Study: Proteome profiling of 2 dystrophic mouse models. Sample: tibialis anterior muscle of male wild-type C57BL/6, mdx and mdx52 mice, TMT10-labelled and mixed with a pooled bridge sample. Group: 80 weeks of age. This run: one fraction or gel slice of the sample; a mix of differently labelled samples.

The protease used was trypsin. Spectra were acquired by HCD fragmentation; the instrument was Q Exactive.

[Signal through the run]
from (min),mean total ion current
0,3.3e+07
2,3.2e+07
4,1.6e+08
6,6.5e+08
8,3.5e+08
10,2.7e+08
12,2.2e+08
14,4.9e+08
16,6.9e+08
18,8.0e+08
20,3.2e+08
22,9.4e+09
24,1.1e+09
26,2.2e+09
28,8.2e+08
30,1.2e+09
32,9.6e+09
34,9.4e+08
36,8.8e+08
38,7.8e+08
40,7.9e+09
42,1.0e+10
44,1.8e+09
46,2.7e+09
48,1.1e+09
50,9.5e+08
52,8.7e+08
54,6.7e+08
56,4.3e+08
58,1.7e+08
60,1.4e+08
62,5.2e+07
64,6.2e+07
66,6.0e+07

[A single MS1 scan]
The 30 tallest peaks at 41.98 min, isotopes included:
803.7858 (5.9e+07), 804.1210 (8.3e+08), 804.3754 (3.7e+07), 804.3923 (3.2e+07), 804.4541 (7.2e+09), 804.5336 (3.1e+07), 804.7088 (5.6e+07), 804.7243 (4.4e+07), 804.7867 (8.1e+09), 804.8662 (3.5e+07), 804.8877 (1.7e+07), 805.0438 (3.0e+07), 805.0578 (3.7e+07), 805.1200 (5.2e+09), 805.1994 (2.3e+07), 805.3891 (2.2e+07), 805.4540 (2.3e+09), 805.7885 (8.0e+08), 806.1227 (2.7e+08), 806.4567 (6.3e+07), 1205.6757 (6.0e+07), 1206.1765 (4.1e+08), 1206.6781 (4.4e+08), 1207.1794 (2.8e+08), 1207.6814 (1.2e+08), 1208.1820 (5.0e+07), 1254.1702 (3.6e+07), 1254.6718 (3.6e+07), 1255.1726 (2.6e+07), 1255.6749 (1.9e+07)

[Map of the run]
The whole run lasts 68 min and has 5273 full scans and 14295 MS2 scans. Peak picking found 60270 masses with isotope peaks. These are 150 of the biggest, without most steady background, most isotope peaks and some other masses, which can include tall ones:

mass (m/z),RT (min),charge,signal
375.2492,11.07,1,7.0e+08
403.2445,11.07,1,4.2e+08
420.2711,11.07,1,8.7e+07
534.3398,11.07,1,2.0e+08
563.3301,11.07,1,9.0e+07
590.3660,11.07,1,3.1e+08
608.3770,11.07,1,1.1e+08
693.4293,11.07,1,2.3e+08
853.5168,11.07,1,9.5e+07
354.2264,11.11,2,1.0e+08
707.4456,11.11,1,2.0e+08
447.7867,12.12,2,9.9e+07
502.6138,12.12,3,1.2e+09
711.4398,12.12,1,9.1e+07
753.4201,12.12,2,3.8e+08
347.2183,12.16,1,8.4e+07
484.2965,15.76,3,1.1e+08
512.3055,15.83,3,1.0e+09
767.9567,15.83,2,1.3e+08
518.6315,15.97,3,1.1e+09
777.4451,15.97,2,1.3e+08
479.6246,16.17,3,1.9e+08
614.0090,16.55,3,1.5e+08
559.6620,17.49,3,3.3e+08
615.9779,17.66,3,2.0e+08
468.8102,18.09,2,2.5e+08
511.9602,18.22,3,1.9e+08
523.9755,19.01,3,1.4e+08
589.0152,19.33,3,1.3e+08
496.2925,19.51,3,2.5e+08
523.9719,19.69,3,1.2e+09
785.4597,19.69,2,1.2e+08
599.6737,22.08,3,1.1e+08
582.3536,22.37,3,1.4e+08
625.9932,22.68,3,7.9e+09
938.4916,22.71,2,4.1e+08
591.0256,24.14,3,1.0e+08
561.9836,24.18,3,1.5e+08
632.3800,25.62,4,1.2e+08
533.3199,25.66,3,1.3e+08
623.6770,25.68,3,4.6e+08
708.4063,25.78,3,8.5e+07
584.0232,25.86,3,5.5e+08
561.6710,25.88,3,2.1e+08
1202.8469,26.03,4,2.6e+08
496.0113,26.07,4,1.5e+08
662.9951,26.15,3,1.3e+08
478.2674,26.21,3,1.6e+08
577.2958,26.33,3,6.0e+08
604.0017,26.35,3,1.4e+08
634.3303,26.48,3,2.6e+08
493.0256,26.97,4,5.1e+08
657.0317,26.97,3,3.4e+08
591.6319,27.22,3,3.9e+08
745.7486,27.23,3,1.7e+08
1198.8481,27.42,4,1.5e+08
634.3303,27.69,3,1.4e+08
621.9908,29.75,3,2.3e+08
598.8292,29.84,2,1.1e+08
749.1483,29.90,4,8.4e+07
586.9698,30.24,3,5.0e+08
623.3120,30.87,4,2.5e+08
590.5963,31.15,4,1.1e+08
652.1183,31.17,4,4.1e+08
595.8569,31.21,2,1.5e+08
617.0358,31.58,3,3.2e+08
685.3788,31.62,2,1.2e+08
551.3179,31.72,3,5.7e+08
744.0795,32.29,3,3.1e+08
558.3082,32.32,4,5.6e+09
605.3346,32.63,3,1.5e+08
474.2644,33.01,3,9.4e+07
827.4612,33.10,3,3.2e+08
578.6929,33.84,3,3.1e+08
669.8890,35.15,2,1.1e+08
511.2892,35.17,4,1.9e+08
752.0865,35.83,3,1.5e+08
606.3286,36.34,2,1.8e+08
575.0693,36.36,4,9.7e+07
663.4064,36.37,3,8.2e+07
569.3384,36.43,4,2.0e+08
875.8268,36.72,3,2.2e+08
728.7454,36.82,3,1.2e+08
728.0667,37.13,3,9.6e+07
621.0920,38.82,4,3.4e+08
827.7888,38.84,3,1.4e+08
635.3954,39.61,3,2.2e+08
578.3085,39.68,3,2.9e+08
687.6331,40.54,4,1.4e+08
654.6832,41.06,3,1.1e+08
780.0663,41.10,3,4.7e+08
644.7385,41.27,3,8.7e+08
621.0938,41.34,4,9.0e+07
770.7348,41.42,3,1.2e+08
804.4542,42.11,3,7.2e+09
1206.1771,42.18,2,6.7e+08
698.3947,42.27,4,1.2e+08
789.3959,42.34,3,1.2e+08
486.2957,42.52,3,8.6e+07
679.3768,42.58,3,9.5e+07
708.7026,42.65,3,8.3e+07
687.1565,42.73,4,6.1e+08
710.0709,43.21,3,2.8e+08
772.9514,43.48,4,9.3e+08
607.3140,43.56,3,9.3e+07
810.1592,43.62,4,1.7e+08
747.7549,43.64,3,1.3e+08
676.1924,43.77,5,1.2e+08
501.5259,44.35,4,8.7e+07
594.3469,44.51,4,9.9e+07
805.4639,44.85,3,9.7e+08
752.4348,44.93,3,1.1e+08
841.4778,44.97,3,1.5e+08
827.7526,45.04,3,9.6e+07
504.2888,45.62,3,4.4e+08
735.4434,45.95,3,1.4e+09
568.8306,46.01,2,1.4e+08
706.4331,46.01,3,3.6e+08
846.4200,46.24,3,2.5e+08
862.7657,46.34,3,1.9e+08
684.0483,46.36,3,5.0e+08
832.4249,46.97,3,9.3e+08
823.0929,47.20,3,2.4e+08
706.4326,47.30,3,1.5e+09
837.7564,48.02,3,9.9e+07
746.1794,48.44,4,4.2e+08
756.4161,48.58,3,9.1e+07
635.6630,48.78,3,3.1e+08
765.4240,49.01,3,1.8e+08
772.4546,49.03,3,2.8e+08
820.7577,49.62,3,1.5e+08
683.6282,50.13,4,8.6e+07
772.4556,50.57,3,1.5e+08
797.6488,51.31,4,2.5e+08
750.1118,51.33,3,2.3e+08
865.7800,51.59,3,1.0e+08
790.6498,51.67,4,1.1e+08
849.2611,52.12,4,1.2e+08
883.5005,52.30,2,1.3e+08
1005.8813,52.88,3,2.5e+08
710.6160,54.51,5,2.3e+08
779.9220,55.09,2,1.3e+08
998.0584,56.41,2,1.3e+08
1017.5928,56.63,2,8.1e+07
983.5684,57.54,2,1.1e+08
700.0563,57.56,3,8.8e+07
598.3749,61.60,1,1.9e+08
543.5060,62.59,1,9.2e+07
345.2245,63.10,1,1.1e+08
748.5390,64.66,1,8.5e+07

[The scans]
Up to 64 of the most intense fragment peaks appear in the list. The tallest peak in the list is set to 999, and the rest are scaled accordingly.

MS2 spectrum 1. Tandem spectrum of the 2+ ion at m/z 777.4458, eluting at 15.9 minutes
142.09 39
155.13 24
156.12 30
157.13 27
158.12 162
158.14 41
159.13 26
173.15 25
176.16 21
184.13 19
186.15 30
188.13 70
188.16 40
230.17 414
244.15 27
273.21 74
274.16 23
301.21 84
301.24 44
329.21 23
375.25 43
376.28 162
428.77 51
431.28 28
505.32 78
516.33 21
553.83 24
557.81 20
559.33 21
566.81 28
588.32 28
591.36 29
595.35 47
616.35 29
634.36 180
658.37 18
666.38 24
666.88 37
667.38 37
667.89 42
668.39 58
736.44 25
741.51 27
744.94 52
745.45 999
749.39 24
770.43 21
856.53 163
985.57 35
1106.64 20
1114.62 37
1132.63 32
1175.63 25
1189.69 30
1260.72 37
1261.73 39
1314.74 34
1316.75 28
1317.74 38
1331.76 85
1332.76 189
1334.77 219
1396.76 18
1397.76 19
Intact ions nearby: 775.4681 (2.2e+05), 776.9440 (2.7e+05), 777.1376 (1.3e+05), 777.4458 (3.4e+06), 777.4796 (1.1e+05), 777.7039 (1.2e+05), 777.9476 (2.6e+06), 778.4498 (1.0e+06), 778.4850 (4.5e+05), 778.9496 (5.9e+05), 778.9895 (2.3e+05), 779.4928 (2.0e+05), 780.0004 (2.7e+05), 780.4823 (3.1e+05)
Interpretation: [TMT6plex]-AM[Oxidation]K[TMT6plex]DEEK[TMT6plex]
Posterior probability: 99%
Also possible: -
From: Tropomyosin beta chain (Tpm2, P58774) (or a close relative)
Fragment assignments: 745.45: parent-CH4SO++, 230.17: cleaved tag, 634.36: y3+, 856.53: b4-CH4SO+, 376.28: y1+, 301.21: b1+, 505.32: y2+, 273.21: a1+, 1114.62: b6-CH4SO+, 985.57: b5-CH4SO+, 1189.69: y6-CH4SO+, 616.35: y3-H2O+, 741.51: b3-CH4SO+, 749.39: y4+, 553.83: y5++, 1106.64: y5+

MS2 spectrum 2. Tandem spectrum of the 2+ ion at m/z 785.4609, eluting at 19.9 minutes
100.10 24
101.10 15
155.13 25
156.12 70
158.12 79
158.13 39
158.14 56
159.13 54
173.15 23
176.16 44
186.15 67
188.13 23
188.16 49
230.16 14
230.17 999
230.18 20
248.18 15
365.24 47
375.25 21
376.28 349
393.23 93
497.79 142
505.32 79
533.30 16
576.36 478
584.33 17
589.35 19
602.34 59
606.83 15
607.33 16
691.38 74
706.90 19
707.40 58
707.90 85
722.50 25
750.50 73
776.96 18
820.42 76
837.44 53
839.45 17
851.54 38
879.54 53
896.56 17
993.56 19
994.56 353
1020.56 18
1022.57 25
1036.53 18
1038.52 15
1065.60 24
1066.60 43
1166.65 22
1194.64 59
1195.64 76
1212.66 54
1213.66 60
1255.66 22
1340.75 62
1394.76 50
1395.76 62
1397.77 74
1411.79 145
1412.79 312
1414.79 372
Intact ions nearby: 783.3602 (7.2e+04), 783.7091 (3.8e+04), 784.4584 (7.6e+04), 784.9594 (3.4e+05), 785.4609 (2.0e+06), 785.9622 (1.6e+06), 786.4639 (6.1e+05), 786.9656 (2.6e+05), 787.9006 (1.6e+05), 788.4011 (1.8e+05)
Interpretation: [TMT6plex]-YK[TMT6plex]EDAEK[TMT6plex]
Posterior probability: 99%
Also possible: -
From: Nebulin (Neb, A0A571BF58)
Fragment assignments: 230.17: cleaved tag, 576.36: y3+, 994.56: b4+, 376.28: y1+, 497.79: b4++, 393.23: b1+, 505.32: y2+, 820.42: y5+, 1195.64: b6+ isotope, 691.38: y4+, 750.50: b2+, 602.34: int K[TMT6plex]ED, 1194.64: b6+, 879.54: b3+, 365.24: a1+, 851.54: a3+, 722.50: a2+, 1065.60: b5+, 1166.65: a6+, 589.35: y6++, 584.33: int K[TMT6plex]ED-H2O, 533.30: b5++

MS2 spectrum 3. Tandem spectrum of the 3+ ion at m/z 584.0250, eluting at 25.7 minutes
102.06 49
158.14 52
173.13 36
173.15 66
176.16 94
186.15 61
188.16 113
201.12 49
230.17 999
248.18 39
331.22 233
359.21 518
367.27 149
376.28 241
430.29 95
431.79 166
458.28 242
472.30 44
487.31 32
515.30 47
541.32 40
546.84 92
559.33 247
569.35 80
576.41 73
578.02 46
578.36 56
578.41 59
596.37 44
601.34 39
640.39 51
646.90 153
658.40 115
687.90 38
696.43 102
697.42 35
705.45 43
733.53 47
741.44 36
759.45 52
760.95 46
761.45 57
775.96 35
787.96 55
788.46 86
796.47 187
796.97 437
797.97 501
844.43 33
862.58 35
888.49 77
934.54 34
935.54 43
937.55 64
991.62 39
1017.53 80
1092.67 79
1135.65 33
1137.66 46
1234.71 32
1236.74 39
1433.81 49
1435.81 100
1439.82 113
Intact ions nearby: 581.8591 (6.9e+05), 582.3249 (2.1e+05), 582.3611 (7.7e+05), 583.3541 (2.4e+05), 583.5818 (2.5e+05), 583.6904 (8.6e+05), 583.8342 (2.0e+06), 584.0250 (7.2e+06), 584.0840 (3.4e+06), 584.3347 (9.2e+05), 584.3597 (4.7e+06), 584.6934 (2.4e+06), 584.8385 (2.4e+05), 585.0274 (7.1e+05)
Interpretation: [TMT6plex]-EVTVTEEK[TMT6plex]K[TMT6plex]
Posterior probability: 99%
Also possible: -
From: Titin (Ttn, A2ASS6)
Fragment assignments: 230.17: cleaved tag, 359.21: b1+, 559.33: b3+, 458.28: b2+, 376.28: y1+, 331.22: a1+, 431.79: y3++, 646.90: y7++, 367.27: y2++, 658.40: b4+, 696.43: y8++, 430.29: a2+, 546.84: y5++, 1017.53: b7+, 1092.67: y5+, 888.49: b6+, 578.36: parent-NH3+++, 759.45: b5+, 640.39: b4-H2O+, 201.12: int VT, 102.06: immonium E, 733.53: y2+, 578.02: parent-H2O+++, 596.37: y6++, 541.32: b3-H2O+, 991.62: y4+, 687.90: b8++, 741.44: b5-H2O+, 173.13: int VT-CO, 862.58: y3+, 487.31: y4-H2O++

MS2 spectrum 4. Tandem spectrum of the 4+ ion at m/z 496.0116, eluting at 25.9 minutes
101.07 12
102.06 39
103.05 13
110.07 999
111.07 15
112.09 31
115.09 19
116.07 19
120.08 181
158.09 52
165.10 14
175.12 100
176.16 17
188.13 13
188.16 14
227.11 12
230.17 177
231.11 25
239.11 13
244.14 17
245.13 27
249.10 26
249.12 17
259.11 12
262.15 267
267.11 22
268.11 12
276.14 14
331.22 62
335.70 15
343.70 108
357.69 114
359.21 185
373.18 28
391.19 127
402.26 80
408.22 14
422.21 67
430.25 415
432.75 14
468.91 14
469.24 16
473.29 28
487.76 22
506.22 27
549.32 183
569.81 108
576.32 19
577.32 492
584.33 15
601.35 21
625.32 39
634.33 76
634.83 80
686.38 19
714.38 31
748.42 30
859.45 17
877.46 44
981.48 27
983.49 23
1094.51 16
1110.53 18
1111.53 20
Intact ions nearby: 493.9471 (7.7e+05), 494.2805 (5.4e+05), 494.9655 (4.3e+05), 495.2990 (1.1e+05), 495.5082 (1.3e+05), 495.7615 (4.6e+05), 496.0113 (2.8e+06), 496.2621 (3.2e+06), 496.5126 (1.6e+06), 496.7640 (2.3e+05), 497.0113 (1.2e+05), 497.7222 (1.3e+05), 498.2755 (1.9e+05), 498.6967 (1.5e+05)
Interpretation: [TMT6plex]-EAFHEFQK[TMT6plex]DESR
Posterior probability: 99%
Also possible: -
From: Phosphorylase b kinase regulatory subunit beta (Phkb, Q7TSH2)
Fragment assignments: 110.07: immonium H, 577.32: b3+, 430.25: b2+, 262.15: y2+, 359.21: b1+, 549.32: a3+, 120.08: immonium F, 230.17: cleaved tag, 391.19: y3+, 357.69: b4++, 569.81: y7++, 175.12: y1+, 634.83: y8++ isotope, 402.26: a2+, 634.33: y8++, 422.21: b5++, 331.22: a1+, 158.09: y1-NH3+, 625.32: y8-H2O++, 102.06: immonium E, 112.09: immonium R-NH3, 714.38: b4+, 748.42: int FQK[TMT6plex]D, 473.29: int K[TMT6plex]D, 373.18: y3-H2O+, 245.13: y2-NH3+, 506.22: y4+, 249.10: int HE-H2O, 267.11: int HE, 487.76: y6-NH3++, 601.35: int QK[TMT6plex]D, 686.38: a4+, 244.14: y2-H2O+, 469.24: y9+++ isotope, 468.91: y9+++, 276.14: int FQ, 239.11: int HE-CO, 101.07: immonium Q

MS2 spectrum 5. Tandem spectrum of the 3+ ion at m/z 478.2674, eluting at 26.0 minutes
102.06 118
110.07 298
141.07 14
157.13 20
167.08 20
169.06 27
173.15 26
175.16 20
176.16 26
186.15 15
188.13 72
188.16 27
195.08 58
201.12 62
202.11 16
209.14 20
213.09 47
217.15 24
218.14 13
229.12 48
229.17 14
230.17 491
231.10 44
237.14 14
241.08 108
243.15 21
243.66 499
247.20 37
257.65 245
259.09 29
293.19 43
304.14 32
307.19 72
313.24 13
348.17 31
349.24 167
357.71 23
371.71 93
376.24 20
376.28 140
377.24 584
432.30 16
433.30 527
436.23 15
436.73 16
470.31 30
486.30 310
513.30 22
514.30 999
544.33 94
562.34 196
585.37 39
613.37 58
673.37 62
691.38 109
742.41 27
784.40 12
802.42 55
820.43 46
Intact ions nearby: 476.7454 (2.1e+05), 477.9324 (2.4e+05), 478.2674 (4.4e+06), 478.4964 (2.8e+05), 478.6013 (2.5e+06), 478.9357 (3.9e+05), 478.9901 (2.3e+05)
Interpretation: [TMT6plex]-FHVEEEGK[TMT6plex]
Posterior probability: 99%
Also possible: -
From: Phosphoglycerate kinase 1 (Pgk1, P09411) (or a close relative)
Fragment assignments: 514.30: b2+, 377.24: b1+, 433.30: y2+, 230.17: cleaved tag, 486.30: a2+, 110.07: immonium H, 257.65: b2++, 562.34: y3+, 349.24: a1+, 376.28: y1+, 102.06: immonium E, 691.38: y4+, 241.08: int EE-H2O, 544.33: y3-H2O+, 371.71: b4++, 307.19: b3++, 673.37: y4-H2O+, 201.12: int VE-CO, 613.37: b3+, 802.42: y5-H2O+, 229.12: int VE, 820.43: y5+, 231.10: int EE-CO, 585.37: a3+, 259.09: int EE, 742.41: b4+, 217.15: y2++, 209.14: int HV-CO, 436.73: b5++ isotope, 436.23: b5++, 237.14: int HV

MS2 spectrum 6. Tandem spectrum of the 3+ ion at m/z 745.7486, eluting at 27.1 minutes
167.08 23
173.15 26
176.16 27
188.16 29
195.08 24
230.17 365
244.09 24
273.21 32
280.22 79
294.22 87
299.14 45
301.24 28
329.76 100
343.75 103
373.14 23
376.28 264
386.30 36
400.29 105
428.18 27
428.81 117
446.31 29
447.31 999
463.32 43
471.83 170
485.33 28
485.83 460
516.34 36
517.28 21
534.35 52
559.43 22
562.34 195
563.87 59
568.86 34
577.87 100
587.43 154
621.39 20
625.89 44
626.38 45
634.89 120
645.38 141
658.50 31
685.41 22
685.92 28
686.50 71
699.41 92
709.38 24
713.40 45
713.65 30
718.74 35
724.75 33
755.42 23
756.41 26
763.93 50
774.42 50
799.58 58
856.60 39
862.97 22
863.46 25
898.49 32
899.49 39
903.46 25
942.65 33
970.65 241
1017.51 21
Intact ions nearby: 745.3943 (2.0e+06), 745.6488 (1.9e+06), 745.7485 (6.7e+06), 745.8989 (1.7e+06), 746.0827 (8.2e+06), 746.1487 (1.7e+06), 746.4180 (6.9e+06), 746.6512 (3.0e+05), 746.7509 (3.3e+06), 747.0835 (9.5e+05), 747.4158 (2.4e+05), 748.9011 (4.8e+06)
Interpretation: [TMT6plex]-K[TMT6plex]VLGNPSNEEM[Oxidation]N[Deamidated]AK[TMT6plex]
Posterior probability: 99%
Also possible: -
From: Myosin light chain 1/3, skeletal muscle isoform (Myl1, P05977)
Fragment assignments: 447.31: y2+, 485.83: b5++, 230.17: cleaved tag, 376.28: y1+, 970.65: b5+, 562.34: y3+, 587.43: b1+, 645.38: y4-CH4SO+, 634.89: b8++, 428.81: b4++, 400.29: b3++, 343.75: b2++, 577.87: b7++, 699.41: b9++, 294.22: b1++, 686.50: b2+, 799.58: b3+, 534.35: b6++, 774.42: y5-CH4SO+, 763.93: b10++, 626.38: b8-NH3++, 299.14: int NPS, 625.89: b8-H2O++, 856.60: b4+, 568.86: b7-H2O++, 942.65: a5+, 658.50: a2+, 428.18: int PSNE, 903.46: y6-CH4SO+, 244.09: int NE, 709.38: y4+, 755.42: b10-NH3++, 373.14: int NEE, 559.43: a1+, 1017.51: y7-CH4SO+

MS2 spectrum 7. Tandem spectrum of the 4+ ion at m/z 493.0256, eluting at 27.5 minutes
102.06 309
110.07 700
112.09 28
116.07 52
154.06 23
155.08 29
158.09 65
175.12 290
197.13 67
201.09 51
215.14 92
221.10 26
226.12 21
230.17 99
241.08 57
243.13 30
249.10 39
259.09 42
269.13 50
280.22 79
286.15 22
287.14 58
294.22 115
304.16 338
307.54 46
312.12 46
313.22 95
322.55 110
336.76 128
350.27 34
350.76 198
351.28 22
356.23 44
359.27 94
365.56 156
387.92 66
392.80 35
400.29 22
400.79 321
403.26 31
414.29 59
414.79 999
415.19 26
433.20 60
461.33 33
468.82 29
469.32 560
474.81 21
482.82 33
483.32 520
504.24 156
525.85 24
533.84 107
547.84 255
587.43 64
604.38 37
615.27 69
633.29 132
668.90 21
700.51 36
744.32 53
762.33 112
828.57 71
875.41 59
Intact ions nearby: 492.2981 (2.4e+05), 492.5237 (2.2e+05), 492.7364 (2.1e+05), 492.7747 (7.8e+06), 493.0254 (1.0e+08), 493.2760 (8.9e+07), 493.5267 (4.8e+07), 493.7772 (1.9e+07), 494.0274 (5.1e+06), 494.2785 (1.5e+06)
Interpretation: [TMT6plex]-K[TMT6plex]IQHELEEAEER
Posterior probability: 50%
Also possible: [TMT6plex]-K[TMT6plex]LQHELEEAEER [50%]
From: Myosin-4 (Myh4, Q5SX39) (or a close relative)
Fragment assignments for the leading candidate: 414.79: b3++, 110.07: immonium H, 483.32: b4++, 304.16: y2+, 102.06: immonium E, 175.12: y1+, 547.84: b5++, 350.76: b2++, 365.56: b5+++, 504.24: y4+, 633.29: y5+, 294.22: b1++, 762.33: y6+, 322.55: b4+++, 230.17: cleaved tag, 215.14: int EL-CO, 828.57: b3+, 615.27: y5-H2O+, 158.09: y1-NH3+, 587.43: b1+, 433.20: y3+, 875.41: y7+, 287.14: y2-NH3+, 241.08: int EE-H2O, 744.32: y6-H2O+, 201.09: int EA, 259.09: int EE, 604.38: b6++, 700.51: b2+, 403.26: b6+++, 243.13: int EL, 112.09: immonium R-NH3, 415.19: y3-H2O+, 286.15: y2-H2O+, 668.90: b7++, 474.81: b4-NH3++

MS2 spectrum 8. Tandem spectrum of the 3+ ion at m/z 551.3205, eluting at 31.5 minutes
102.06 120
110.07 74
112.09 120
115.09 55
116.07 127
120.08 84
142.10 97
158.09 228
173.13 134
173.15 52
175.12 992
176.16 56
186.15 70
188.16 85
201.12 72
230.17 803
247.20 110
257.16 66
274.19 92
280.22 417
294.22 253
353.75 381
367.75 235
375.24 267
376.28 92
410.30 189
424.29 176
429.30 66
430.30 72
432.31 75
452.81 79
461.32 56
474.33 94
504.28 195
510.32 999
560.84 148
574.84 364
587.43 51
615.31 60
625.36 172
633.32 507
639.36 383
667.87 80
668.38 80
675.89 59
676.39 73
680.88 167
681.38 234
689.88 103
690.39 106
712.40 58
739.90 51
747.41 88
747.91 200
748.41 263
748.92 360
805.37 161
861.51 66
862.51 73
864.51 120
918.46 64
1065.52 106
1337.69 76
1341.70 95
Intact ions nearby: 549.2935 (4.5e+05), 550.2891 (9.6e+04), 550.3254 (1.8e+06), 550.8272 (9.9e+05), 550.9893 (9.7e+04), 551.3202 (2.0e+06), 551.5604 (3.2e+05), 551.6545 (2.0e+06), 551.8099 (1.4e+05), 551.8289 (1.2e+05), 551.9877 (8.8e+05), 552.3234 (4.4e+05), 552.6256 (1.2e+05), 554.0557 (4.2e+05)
Interpretation: [TMT6plex]-TISK[TMT6plex]MEETVR
Posterior probability: 95%
Also possible: -
From: Cilia- and flagella-associated protein 44 (Cfap44, E9Q5M6)
Fragment assignments: 510.32: b5++, 175.12: y1+, 230.17: cleaved tag, 633.32: y5+, 639.36: b7++, 574.84: b6++, 375.24: y3+, 681.38: b8-H2O++ isotope, 158.09: y1-NH3+, 504.28: y4+, 680.88: b8-H2O++, 173.13: int IS-CO, 112.09: immonium R-NH3, 102.06: immonium E, 690.39: b8++ isotope, 689.88: b8++, 274.19: y2+, 201.12: int IS, 257.16: y2-NH3+, 615.31: y5-H2O+

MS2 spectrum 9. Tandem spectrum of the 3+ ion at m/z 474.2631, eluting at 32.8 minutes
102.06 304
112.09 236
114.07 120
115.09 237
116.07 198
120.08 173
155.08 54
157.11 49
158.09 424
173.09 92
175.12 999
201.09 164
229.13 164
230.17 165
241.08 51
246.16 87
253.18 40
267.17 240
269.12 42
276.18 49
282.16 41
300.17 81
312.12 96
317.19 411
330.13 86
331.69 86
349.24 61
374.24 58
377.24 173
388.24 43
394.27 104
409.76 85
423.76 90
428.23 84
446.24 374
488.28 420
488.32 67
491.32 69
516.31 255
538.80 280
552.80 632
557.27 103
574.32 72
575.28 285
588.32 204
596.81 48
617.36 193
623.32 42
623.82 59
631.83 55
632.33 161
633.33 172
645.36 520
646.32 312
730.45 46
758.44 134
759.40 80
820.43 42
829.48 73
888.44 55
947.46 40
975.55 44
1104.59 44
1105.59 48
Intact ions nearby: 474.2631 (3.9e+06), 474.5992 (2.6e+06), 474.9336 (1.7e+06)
Interpretation: [TMT6plex]-FRELAEEAAR
Posterior probability: 99%
Also possible: -
From: Plectin (Plec, Q9QXS1)
Fragment assignments: 175.12: y1+, 552.80: b7++, 645.36: b3-NH3+, 158.09: y1-NH3+, 488.28: b6++, 317.19: y3+, 446.24: y4+, 646.32: y6+, 102.06: immonium E, 575.28: y5+, 516.31: b2-NH3+, 267.17: b2++, 112.09: immonium R-NH3, 588.32: b8++, 120.08: immonium F, 377.24: b1+, 230.17: cleaved tag, 201.09: int AE, 229.13: y2-NH3+, 758.44: b4-NH3+, 557.27: y5-H2O+, 312.12: int AEE-H2O, 173.09: int AE-CO, 423.76: b5++, 246.16: y2+, 330.13: int AEE, 331.69: b3++, 428.23: y4-H2O+, 300.17: y3-NH3+, 759.40: y7+, 829.48: b5-NH3+, 349.24: a1+, 888.44: y8+, 157.11: y1-H2O+, 1105.59: b7+ isotope, 1104.59: b7+, 975.55: b6+, 388.24: b4++

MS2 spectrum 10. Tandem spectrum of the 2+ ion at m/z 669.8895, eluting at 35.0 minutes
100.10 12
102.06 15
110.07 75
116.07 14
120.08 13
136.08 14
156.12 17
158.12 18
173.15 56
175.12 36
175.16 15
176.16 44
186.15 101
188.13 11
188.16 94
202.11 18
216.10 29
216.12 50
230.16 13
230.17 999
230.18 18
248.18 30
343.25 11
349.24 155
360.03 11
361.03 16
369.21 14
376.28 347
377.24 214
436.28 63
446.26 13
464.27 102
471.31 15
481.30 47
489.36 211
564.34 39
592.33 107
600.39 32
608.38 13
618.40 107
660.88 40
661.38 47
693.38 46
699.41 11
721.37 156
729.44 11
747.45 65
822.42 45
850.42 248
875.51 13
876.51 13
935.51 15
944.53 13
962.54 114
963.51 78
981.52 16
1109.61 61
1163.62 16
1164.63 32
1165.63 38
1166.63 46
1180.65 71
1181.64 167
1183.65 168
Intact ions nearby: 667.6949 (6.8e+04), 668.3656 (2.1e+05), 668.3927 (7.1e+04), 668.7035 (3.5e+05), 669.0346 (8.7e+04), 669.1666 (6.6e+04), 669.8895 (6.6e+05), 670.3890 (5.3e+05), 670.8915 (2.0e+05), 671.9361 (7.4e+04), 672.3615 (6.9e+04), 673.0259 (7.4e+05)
Interpretation: [TMT6plex]-FSQEEIK[TMT6plex]
Posterior probability: 90%
Also possible: [TMT6plex]-FSQEELK[TMT6plex] [5%]
From: Myosin regulatory light chain 11 (Myl11, P97457) (or a close relative)
Fragment assignments for the leading candidate: 230.17: cleaved tag, 376.28: y1+, 850.42: b5+, 377.24: b1+, 489.36: y2+, 721.37: b4+, 349.24: a1+, 962.54: y6+, 618.40: y3+, 592.33: b3+, 464.27: b2+, 747.45: y4+, 436.28: a2+, 661.38: parent-NH3++, 693.38: a4+, 822.42: a5+, 660.88: parent-H2O++, 564.34: a3+, 600.39: y3-H2O+, 216.10: int SQ, 102.06: immonium E, 446.26: b2-H2O+, 944.53: y6-H2O+, 876.51: y5+ isotope, 875.51: y5+, 120.08: immonium F

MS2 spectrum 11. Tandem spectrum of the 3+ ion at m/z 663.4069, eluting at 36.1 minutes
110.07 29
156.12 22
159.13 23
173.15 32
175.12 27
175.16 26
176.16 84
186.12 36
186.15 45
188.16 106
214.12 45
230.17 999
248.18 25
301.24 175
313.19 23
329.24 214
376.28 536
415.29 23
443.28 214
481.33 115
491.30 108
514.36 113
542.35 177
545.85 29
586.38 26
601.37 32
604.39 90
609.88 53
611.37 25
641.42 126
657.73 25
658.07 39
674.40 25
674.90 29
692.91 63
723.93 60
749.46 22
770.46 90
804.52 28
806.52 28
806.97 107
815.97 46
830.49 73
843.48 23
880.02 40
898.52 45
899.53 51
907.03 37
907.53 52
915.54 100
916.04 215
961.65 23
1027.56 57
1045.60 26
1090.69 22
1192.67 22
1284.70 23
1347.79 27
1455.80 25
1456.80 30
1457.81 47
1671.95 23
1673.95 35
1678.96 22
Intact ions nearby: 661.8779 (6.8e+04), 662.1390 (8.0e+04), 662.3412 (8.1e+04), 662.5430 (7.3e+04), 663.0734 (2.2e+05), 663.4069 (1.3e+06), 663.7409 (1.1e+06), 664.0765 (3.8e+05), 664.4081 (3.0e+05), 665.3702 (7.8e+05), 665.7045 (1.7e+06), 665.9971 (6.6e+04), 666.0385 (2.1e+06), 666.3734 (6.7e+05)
Interpretation: [TMT6plex]-VNVVEQEK[TMT6plex]IDK[TMT6plex]
Posterior probability: 99%
Also possible: -
From: Alpha-enolase (Eno1, P17182)
Fragment assignments: 230.17: cleaved tag, 376.28: y1+, 443.28: b2+, 329.24: b1+, 542.35: b3+, 301.24: a1+, 641.42: b4+, 481.33: y4++, 514.36: a3+, 491.30: y2+, 806.97: b10++, 770.46: b5+, 604.39: y3+, 830.49: y10++, 692.91: b8++, 723.93: y8++, 1027.56: b7+, 609.88: y6++, 899.53: b6+ isotope, 898.52: b6+, 214.12: int NV, 658.07: parent-NH3+++ isotope, 186.12: int NV-CO, 601.37: y6-NH3++, 674.90: y7++ isotope, 545.85: y5++, 1347.79: y7+, 586.38: y3-H2O+, 657.73: parent-NH3+++, 674.40: y7++, 415.29: a2+, 313.19: int NVV, 961.65: y4+, 1090.69: y5+, 749.46: b9++

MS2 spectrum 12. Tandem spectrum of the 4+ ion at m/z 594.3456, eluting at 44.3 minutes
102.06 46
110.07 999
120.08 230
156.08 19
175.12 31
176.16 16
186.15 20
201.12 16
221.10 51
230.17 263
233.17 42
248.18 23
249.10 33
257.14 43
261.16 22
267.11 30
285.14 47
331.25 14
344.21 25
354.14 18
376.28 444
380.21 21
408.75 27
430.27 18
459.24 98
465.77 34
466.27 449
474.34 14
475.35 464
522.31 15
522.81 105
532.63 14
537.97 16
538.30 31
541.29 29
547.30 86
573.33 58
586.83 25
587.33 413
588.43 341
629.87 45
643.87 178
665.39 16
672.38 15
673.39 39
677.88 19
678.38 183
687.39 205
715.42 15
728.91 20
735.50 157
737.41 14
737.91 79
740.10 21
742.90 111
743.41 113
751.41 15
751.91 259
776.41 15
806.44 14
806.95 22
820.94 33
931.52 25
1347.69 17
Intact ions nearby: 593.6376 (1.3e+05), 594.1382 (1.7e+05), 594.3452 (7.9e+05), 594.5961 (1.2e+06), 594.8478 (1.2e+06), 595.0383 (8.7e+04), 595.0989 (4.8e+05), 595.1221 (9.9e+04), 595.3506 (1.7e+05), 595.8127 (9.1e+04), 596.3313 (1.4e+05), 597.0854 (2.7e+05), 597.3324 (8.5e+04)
Interpretation: [TMT6plex]-NDK[TMT6plex]DIELSEHFLVK[TMT6plex]
Posterior probability: 99%
Also possible: -
From: Myomesin 2 (Myom2, Q14BI5)
Fragment assignments: 110.07: immonium H, 475.35: y2+, 466.27: b4++, 376.28: y1+, 587.33: b6++, 588.43: y3+, 230.17: cleaved tag, 751.91: b9++, 120.08: immonium F, 687.39: b8++, 678.38: b8-H2O++, 643.87: b7++, 735.50: y4+, 743.41: b9-H2O++ isotope, 742.90: b9-H2O++, 522.81: b5++, 459.24: b2+, 547.30: b10+++, 285.14: int HF, 102.06: immonium E, 257.14: int HF-CO, 233.17: int FL-CO, 249.10: int EH-H2O, 267.11: int EH, 408.75: b3++, 931.52: b4+, 344.21: b1+, 261.16: int FL, 354.14: int SEH, 201.12: int LS, 715.42: int K[TMT6plex]DIE

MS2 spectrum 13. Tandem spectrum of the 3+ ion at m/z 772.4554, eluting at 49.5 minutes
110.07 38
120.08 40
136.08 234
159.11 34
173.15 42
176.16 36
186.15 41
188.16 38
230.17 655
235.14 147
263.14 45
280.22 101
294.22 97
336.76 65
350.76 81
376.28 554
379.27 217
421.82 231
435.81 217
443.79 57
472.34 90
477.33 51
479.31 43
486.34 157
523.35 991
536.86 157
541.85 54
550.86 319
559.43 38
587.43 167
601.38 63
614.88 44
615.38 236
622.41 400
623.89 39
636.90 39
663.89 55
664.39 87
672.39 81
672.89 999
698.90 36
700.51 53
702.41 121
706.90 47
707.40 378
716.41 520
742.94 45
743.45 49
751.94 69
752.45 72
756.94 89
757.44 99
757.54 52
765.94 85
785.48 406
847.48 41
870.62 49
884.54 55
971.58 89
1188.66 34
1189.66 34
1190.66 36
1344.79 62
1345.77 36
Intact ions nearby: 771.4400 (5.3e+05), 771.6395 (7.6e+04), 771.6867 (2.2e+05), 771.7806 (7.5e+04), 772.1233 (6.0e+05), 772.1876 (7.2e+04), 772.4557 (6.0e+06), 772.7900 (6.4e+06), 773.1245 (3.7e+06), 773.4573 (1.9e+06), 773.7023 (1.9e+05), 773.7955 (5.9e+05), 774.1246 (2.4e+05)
Interpretation: [TMT6plex]-K[TMT6plex]LGLTEEDSVYVFK[TMT6plex]
Posterior probability: 99%
Also possible: -
From: Calsequestrin-1 (Casq1, O09165)
Fragment assignments: 672.89: b8++, 523.35: y2+, 230.17: cleaved tag, 376.28: y1+, 716.41: b9++, 785.48: y4+, 622.41: y3+, 707.40: b9-H2O++, 550.86: b6++, 615.38: b7++, 136.08: immonium Y, 435.81: b4++, 379.27: b3++, 587.43: b1+, 486.34: b5++, 235.14: int VY-CO, 757.44: b10-H2O++ isotope, 294.22: b1++, 756.94: b10-H2O++, 971.58: y6+, 664.39: b8-H2O++ isotope, 765.94: b10++, 350.76: b2++, 1344.79: b8+, 663.89: b8-H2O++, 884.54: y5+, 541.85: b6-H2O++, 700.51: b2+, 757.54: b3+, 477.33: b5-H2O++, 870.62: b4+, 263.14: int VY, 847.48: b11++, 120.08: immonium F, 559.43: a1+

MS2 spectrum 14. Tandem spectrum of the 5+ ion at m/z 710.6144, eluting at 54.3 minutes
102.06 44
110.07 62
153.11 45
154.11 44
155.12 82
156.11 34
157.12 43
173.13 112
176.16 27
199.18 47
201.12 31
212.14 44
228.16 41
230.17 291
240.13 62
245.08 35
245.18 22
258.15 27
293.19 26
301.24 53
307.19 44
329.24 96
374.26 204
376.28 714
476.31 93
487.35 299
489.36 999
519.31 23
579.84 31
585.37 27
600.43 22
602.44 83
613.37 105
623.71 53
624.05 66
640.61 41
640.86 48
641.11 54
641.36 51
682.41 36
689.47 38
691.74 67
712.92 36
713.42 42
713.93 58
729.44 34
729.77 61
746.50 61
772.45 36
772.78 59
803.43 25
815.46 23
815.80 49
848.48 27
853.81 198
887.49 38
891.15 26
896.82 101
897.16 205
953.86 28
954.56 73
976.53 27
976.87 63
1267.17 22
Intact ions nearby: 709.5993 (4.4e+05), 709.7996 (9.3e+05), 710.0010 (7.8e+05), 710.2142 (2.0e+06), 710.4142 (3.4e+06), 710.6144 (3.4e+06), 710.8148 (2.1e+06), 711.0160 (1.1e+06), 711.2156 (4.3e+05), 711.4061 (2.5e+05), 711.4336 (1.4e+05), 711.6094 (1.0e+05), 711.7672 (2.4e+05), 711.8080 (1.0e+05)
Interpretation: [TMT6plex]-VFHILDK[TMT6plex]DK[TMT6plex]SGFIEEDELGSILK[TMT6plex]
Posterior probability: 90%
Also possible: -
From: Parvalbumin alpha (Pvalb, P32848)
Fragment assignments: 489.36: y2+, 376.28: y1+, 230.17: cleaved tag, 173.13: int SI-CO, 613.37: b3+, 329.24: b1+, 476.31: b2+, 602.44: y3+, 954.56: b6+, 110.07: immonium H, 240.13: int LGS-H2O, 746.50: y5+, 713.93: b8++, 301.24: a1+, 102.06: immonium E, 307.19: b3++, 689.47: y4+, 245.08: int ED, 201.12: int SI, 585.37: a3+, 258.15: int LGS, 245.18: y2++

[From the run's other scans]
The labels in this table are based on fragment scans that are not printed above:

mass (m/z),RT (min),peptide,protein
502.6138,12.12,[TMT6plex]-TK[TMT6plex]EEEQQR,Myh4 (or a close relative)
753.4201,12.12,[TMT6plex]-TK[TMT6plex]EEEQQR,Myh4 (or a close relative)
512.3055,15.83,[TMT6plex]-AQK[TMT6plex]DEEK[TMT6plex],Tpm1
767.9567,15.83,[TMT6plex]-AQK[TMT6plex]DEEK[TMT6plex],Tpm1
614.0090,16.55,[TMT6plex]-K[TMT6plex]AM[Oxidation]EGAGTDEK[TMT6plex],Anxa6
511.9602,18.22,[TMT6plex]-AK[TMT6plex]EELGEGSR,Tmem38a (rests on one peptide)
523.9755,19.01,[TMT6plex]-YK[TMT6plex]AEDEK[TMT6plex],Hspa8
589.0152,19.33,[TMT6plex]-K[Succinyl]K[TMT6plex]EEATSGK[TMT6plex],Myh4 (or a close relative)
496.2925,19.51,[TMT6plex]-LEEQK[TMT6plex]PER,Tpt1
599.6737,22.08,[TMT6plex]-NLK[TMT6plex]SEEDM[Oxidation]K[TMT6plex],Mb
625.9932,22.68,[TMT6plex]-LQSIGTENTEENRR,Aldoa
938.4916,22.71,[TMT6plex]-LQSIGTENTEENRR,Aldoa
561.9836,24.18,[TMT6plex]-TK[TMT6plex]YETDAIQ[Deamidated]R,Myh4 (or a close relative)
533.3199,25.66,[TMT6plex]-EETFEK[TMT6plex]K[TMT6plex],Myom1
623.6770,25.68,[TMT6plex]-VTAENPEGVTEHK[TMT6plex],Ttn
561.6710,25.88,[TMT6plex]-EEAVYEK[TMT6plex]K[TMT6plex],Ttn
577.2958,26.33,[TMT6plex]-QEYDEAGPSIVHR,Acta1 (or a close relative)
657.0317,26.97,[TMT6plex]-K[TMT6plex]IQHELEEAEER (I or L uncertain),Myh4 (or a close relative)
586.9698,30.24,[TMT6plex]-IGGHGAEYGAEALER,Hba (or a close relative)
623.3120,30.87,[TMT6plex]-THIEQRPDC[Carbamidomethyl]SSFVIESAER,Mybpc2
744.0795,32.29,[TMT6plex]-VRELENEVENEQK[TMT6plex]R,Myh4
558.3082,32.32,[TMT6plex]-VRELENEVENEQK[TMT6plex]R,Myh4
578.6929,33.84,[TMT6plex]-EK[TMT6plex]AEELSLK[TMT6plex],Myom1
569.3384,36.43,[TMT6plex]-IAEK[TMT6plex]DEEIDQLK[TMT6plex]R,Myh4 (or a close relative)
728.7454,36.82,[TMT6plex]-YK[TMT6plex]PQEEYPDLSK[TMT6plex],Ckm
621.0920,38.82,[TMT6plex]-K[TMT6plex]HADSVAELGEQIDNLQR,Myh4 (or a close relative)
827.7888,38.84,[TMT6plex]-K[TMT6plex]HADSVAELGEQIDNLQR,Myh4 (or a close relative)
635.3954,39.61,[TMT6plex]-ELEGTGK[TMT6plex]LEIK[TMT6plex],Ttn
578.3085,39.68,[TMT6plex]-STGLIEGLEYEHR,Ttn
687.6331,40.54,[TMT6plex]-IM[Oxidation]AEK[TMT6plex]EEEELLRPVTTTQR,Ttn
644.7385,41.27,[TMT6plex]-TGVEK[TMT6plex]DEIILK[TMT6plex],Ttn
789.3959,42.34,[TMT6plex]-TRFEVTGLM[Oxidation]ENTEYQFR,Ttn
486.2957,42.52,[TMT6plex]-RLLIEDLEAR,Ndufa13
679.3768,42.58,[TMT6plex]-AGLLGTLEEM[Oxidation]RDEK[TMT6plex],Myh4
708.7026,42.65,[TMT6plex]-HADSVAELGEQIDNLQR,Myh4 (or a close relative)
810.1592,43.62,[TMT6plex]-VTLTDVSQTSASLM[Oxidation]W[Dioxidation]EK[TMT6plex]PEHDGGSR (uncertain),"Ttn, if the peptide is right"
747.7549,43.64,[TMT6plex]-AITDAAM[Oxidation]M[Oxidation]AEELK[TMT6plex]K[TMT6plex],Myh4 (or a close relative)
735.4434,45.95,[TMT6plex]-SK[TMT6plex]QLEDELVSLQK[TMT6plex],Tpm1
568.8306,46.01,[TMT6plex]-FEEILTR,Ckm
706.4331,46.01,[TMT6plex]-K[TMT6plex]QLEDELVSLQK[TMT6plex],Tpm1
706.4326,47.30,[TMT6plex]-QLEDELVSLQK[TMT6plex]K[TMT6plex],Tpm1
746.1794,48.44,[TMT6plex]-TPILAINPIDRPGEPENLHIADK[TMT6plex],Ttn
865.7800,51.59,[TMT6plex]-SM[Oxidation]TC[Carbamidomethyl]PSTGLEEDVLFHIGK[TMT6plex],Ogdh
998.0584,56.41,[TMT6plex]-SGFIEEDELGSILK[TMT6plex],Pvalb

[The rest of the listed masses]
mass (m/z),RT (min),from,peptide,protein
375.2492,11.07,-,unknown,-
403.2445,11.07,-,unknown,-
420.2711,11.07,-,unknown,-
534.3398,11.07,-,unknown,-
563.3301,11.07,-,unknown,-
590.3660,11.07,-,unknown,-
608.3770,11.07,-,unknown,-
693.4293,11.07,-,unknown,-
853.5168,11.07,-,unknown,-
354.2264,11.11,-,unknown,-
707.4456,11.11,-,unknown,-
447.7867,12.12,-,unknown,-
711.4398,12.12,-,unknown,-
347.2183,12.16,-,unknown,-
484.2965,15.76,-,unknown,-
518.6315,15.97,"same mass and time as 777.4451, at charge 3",[TMT6plex]-AM[Oxidation]K[TMT6plex]DEEK[TMT6plex],Tpm2 (or a close relative)
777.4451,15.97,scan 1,[TMT6plex]-AM[Oxidation]K[TMT6plex]DEEK[TMT6plex],Tpm2 (or a close relative)
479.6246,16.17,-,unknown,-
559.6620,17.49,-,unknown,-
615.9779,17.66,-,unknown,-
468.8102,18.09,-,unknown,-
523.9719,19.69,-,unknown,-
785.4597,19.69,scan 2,[TMT6plex]-YK[TMT6plex]EDAEK[TMT6plex],Neb
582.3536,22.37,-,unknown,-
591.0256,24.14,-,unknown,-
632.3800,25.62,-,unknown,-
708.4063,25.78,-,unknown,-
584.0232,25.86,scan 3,[TMT6plex]-EVTVTEEK[TMT6plex]K[TMT6plex],Ttn
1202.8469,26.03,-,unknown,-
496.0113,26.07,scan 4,[TMT6plex]-EAFHEFQK[TMT6plex]DESR,Phkb
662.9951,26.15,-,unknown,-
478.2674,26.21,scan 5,[TMT6plex]-FHVEEEGK[TMT6plex],Pgk1 (or a close relative)
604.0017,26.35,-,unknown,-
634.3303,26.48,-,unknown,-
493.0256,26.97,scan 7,[TMT6plex]-K[TMT6plex]IQHELEEAEER (I or L uncertain),Myh4 (or a close relative)
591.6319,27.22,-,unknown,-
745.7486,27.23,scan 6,[TMT6plex]-K[TMT6plex]VLGNPSNEEM[Oxidation]N[Deamidated]AK[TMT6plex],Myl1
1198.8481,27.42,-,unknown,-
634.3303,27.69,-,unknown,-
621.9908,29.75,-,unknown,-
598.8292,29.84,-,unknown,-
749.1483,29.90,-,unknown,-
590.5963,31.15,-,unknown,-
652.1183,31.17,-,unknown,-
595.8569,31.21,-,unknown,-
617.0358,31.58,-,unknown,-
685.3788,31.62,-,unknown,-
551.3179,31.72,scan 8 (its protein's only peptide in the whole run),[TMT6plex]-TISK[TMT6plex]MEETVR,Cfap44 (rests on one peptide)
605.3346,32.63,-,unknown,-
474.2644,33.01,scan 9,[TMT6plex]-FRELAEEAAR,Plec
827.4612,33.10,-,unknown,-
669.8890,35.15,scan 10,[TMT6plex]-FSQEEIK[TMT6plex],Myl11 (or a close relative)
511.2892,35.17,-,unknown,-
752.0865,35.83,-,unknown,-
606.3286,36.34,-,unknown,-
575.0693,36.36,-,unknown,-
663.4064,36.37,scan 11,[TMT6plex]-VNVVEQEK[TMT6plex]IDK[TMT6plex],Eno1
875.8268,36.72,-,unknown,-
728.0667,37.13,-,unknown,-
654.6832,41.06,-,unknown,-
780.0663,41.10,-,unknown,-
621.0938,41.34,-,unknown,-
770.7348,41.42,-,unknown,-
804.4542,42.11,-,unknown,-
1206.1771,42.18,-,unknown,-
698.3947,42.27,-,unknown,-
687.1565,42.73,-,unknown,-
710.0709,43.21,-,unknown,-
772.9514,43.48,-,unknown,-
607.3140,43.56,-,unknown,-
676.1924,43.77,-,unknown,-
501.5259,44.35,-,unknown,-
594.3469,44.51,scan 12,[TMT6plex]-NDK[TMT6plex]DIELSEHFLVK[TMT6plex],Myom2
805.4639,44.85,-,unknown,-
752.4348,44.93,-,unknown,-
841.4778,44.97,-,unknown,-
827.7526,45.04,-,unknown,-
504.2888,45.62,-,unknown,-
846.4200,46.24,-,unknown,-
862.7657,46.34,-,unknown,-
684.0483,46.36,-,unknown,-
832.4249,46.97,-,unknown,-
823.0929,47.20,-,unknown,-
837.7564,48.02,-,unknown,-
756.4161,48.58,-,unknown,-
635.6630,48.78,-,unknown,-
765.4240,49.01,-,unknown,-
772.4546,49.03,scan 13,[TMT6plex]-K[TMT6plex]LGLTEEDSVYVFK[TMT6plex],Casq1
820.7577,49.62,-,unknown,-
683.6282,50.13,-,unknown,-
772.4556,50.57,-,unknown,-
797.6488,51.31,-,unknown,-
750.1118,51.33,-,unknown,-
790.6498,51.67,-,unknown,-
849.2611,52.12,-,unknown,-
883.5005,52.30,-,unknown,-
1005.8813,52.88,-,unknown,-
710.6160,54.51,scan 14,[TMT6plex]-VFHILDK[TMT6plex]DK[TMT6plex]SGFIEEDELGSILK[TMT6plex],Pvalb
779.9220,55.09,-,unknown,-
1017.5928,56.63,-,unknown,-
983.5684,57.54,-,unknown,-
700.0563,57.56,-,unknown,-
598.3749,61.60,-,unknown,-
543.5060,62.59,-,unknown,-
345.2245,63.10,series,"probably a PEG-type polymer or detergent, in a series 44.026 Da apart in neutral mass",-
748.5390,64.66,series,"probably a PEG-type polymer or detergent, in a series 44.026 Da apart in neutral mass",-

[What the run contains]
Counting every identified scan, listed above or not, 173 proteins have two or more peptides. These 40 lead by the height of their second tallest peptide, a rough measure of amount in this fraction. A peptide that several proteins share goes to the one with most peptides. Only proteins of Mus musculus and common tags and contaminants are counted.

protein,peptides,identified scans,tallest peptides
"Tropomyosin alpha-1 chain (Tpm1, P58771)",29,46,1.5e+09 1.4e+09 1.0e+09
"Myosin-4 (Myh4, Q5SX39)",95,192,5.6e+09 1.2e+09 5.1e+08
"Titin (Ttn, A2ASS6)",176,217,8.7e+08 5.5e+08 4.6e+08
"Heat shock cognate 71 kDa protein (Hspa8, P63017)",8,11,4.6e+08 1.4e+08 1.7e+06
"Myomesin-1 (Myom1, Q62234)",17,20,3.1e+08 1.3e+08 6.8e+06
"Parvalbumin alpha (Pvalb, P32848)",7,11,2.3e+08 1.3e+08 7.1e+07
"Creatine kinase M-type (Ckm, P07310)",14,36,1.4e+08 1.2e+08 2.3e+07
"Actin, alpha skeletal muscle (Acta1, P68134)",18,26,6.0e+08 9.1e+07 8.9e+07
"Myosin regulatory light chain 11 (Myl11, P97457)",14,22,1.1e+08 7.8e+07 4.0e+07
"Myosin light chain 1/3, skeletal muscle isoform (Myl1, P05977)",13,16,1.7e+08 6.9e+07 4.2e+07
"Nebulin (Neb, A0A571BF58)",48,60,1.2e+08 4.4e+07 1.0e+07
"Myosin-1 (Myh1, Q5SX40)",29,42,7.1e+07 4.0e+07 3.2e+07
"Sarcoplasmic/endoplasmic reticulum calcium ATPase 1 (Atp2a1, Q8R429)",14,19,4.6e+07 4.0e+07 2.5e+07
"Fructose-bisphosphate aldolase A (Aldoa, P05064)",12,50,7.9e+09 3.8e+07 2.0e+07
"Caveolae-associated protein 1 (Cavin1, O54724)",3,4,4.8e+07 3.0e+07 1.5e+06
"Phosphorylase b kinase regulatory subunit beta (Phkb, Q7TSH2)",2,2,1.5e+08 3.0e+07
"Electron transfer flavoprotein subunit beta (Etfb, Q9DCW4)",3,5,4.8e+07 2.6e+07 2.3e+06
"Tropomyosin beta chain (Tpm2, P58774)",19,25,1.3e+08 2.3e+07 1.6e+07
"Alpha-actinin-3 (Actn3, O88990)",26,38,4.0e+07 1.8e+07 1.6e+07
"Eukaryotic initiation factor 4A-II (Eif4a2, P10630)",2,2,4.7e+07 1.7e+07
"Plectin (Plec, Q9QXS1)",16,22,9.4e+07 1.6e+07 1.5e+07
"Phosphoglycerate mutase 2 (Pgam2, O70250)",5,9,3.8e+07 1.5e+07 6.7e+06
"Beta-enolase (Eno3, P21550)",10,12,3.6e+07 1.3e+07 8.8e+06
"Alpha-actinin-2 (Actn2, Q9JI91)",18,24,7.1e+07 1.2e+07 7.8e+06
"Myosin-binding protein C, fast-type (Mybpc2, Q5XKE0)",14,20,2.5e+08 1.2e+07 9.1e+06
"Troponin C, skeletal muscle (Tnnc2, P20801)",8,9,2.1e+07 1.2e+07 9.8e+06
"Glycogen phosphorylase, muscle form (Pygm, Q9WUB3)",24,25,1.7e+07 1.1e+07 9.1e+06
"Malate dehydrogenase, mitochondrial (Mdh2, P08249)",7,7,1.1e+07 1.1e+07 4.0e+06
"Annexin A6 (Anxa6, P14824)",4,7,1.5e+08 1.1e+07 1.3e+06
"Glyceraldehyde-3-phosphate dehydrogenase (Gapdh, P16858)",4,6,1.8e+07 1.1e+07 1.1e+06
"Dystrophin (Dmd, P11531)",5,6,1.9e+07 1.0e+07 4.6e+06
"Obscurin (Obscn, A2AAJ9)",5,6,1.6e+07 9.6e+06 2.4e+06
"Phosphoglycerate kinase 1 (Pgk1, P09411)",4,5,1.6e+08 9.3e+06 1.8e+06
"Albumin (Alb, P07724)",13,13,1.5e+07 8.9e+06 5.9e+06
"L-lactate dehydrogenase A chain (Ldha, P06151)",5,5,1.1e+07 8.7e+06 1.4e+06
"Troponin T, fast skeletal muscle (Tnnt3, Q9QZ47)",7,10,1.5e+07 8.4e+06 6.7e+06
"Myoglobin (Mb, P04247)",3,4,1.1e+08 7.8e+06 3.5e+06
"Myomesin 2 (Myom2, Q14BI5)",18,21,9.9e+07 7.7e+06 6.4e+06
"Tropomyosin alpha-4 chain (Tpm4, Q6IRU2)",3,3,4.8e+08 7.6e+06 4.3e+05
"Calsequestrin-1 (Casq1, O09165)",9,14,2.8e+08 7.4e+06 3.3e+06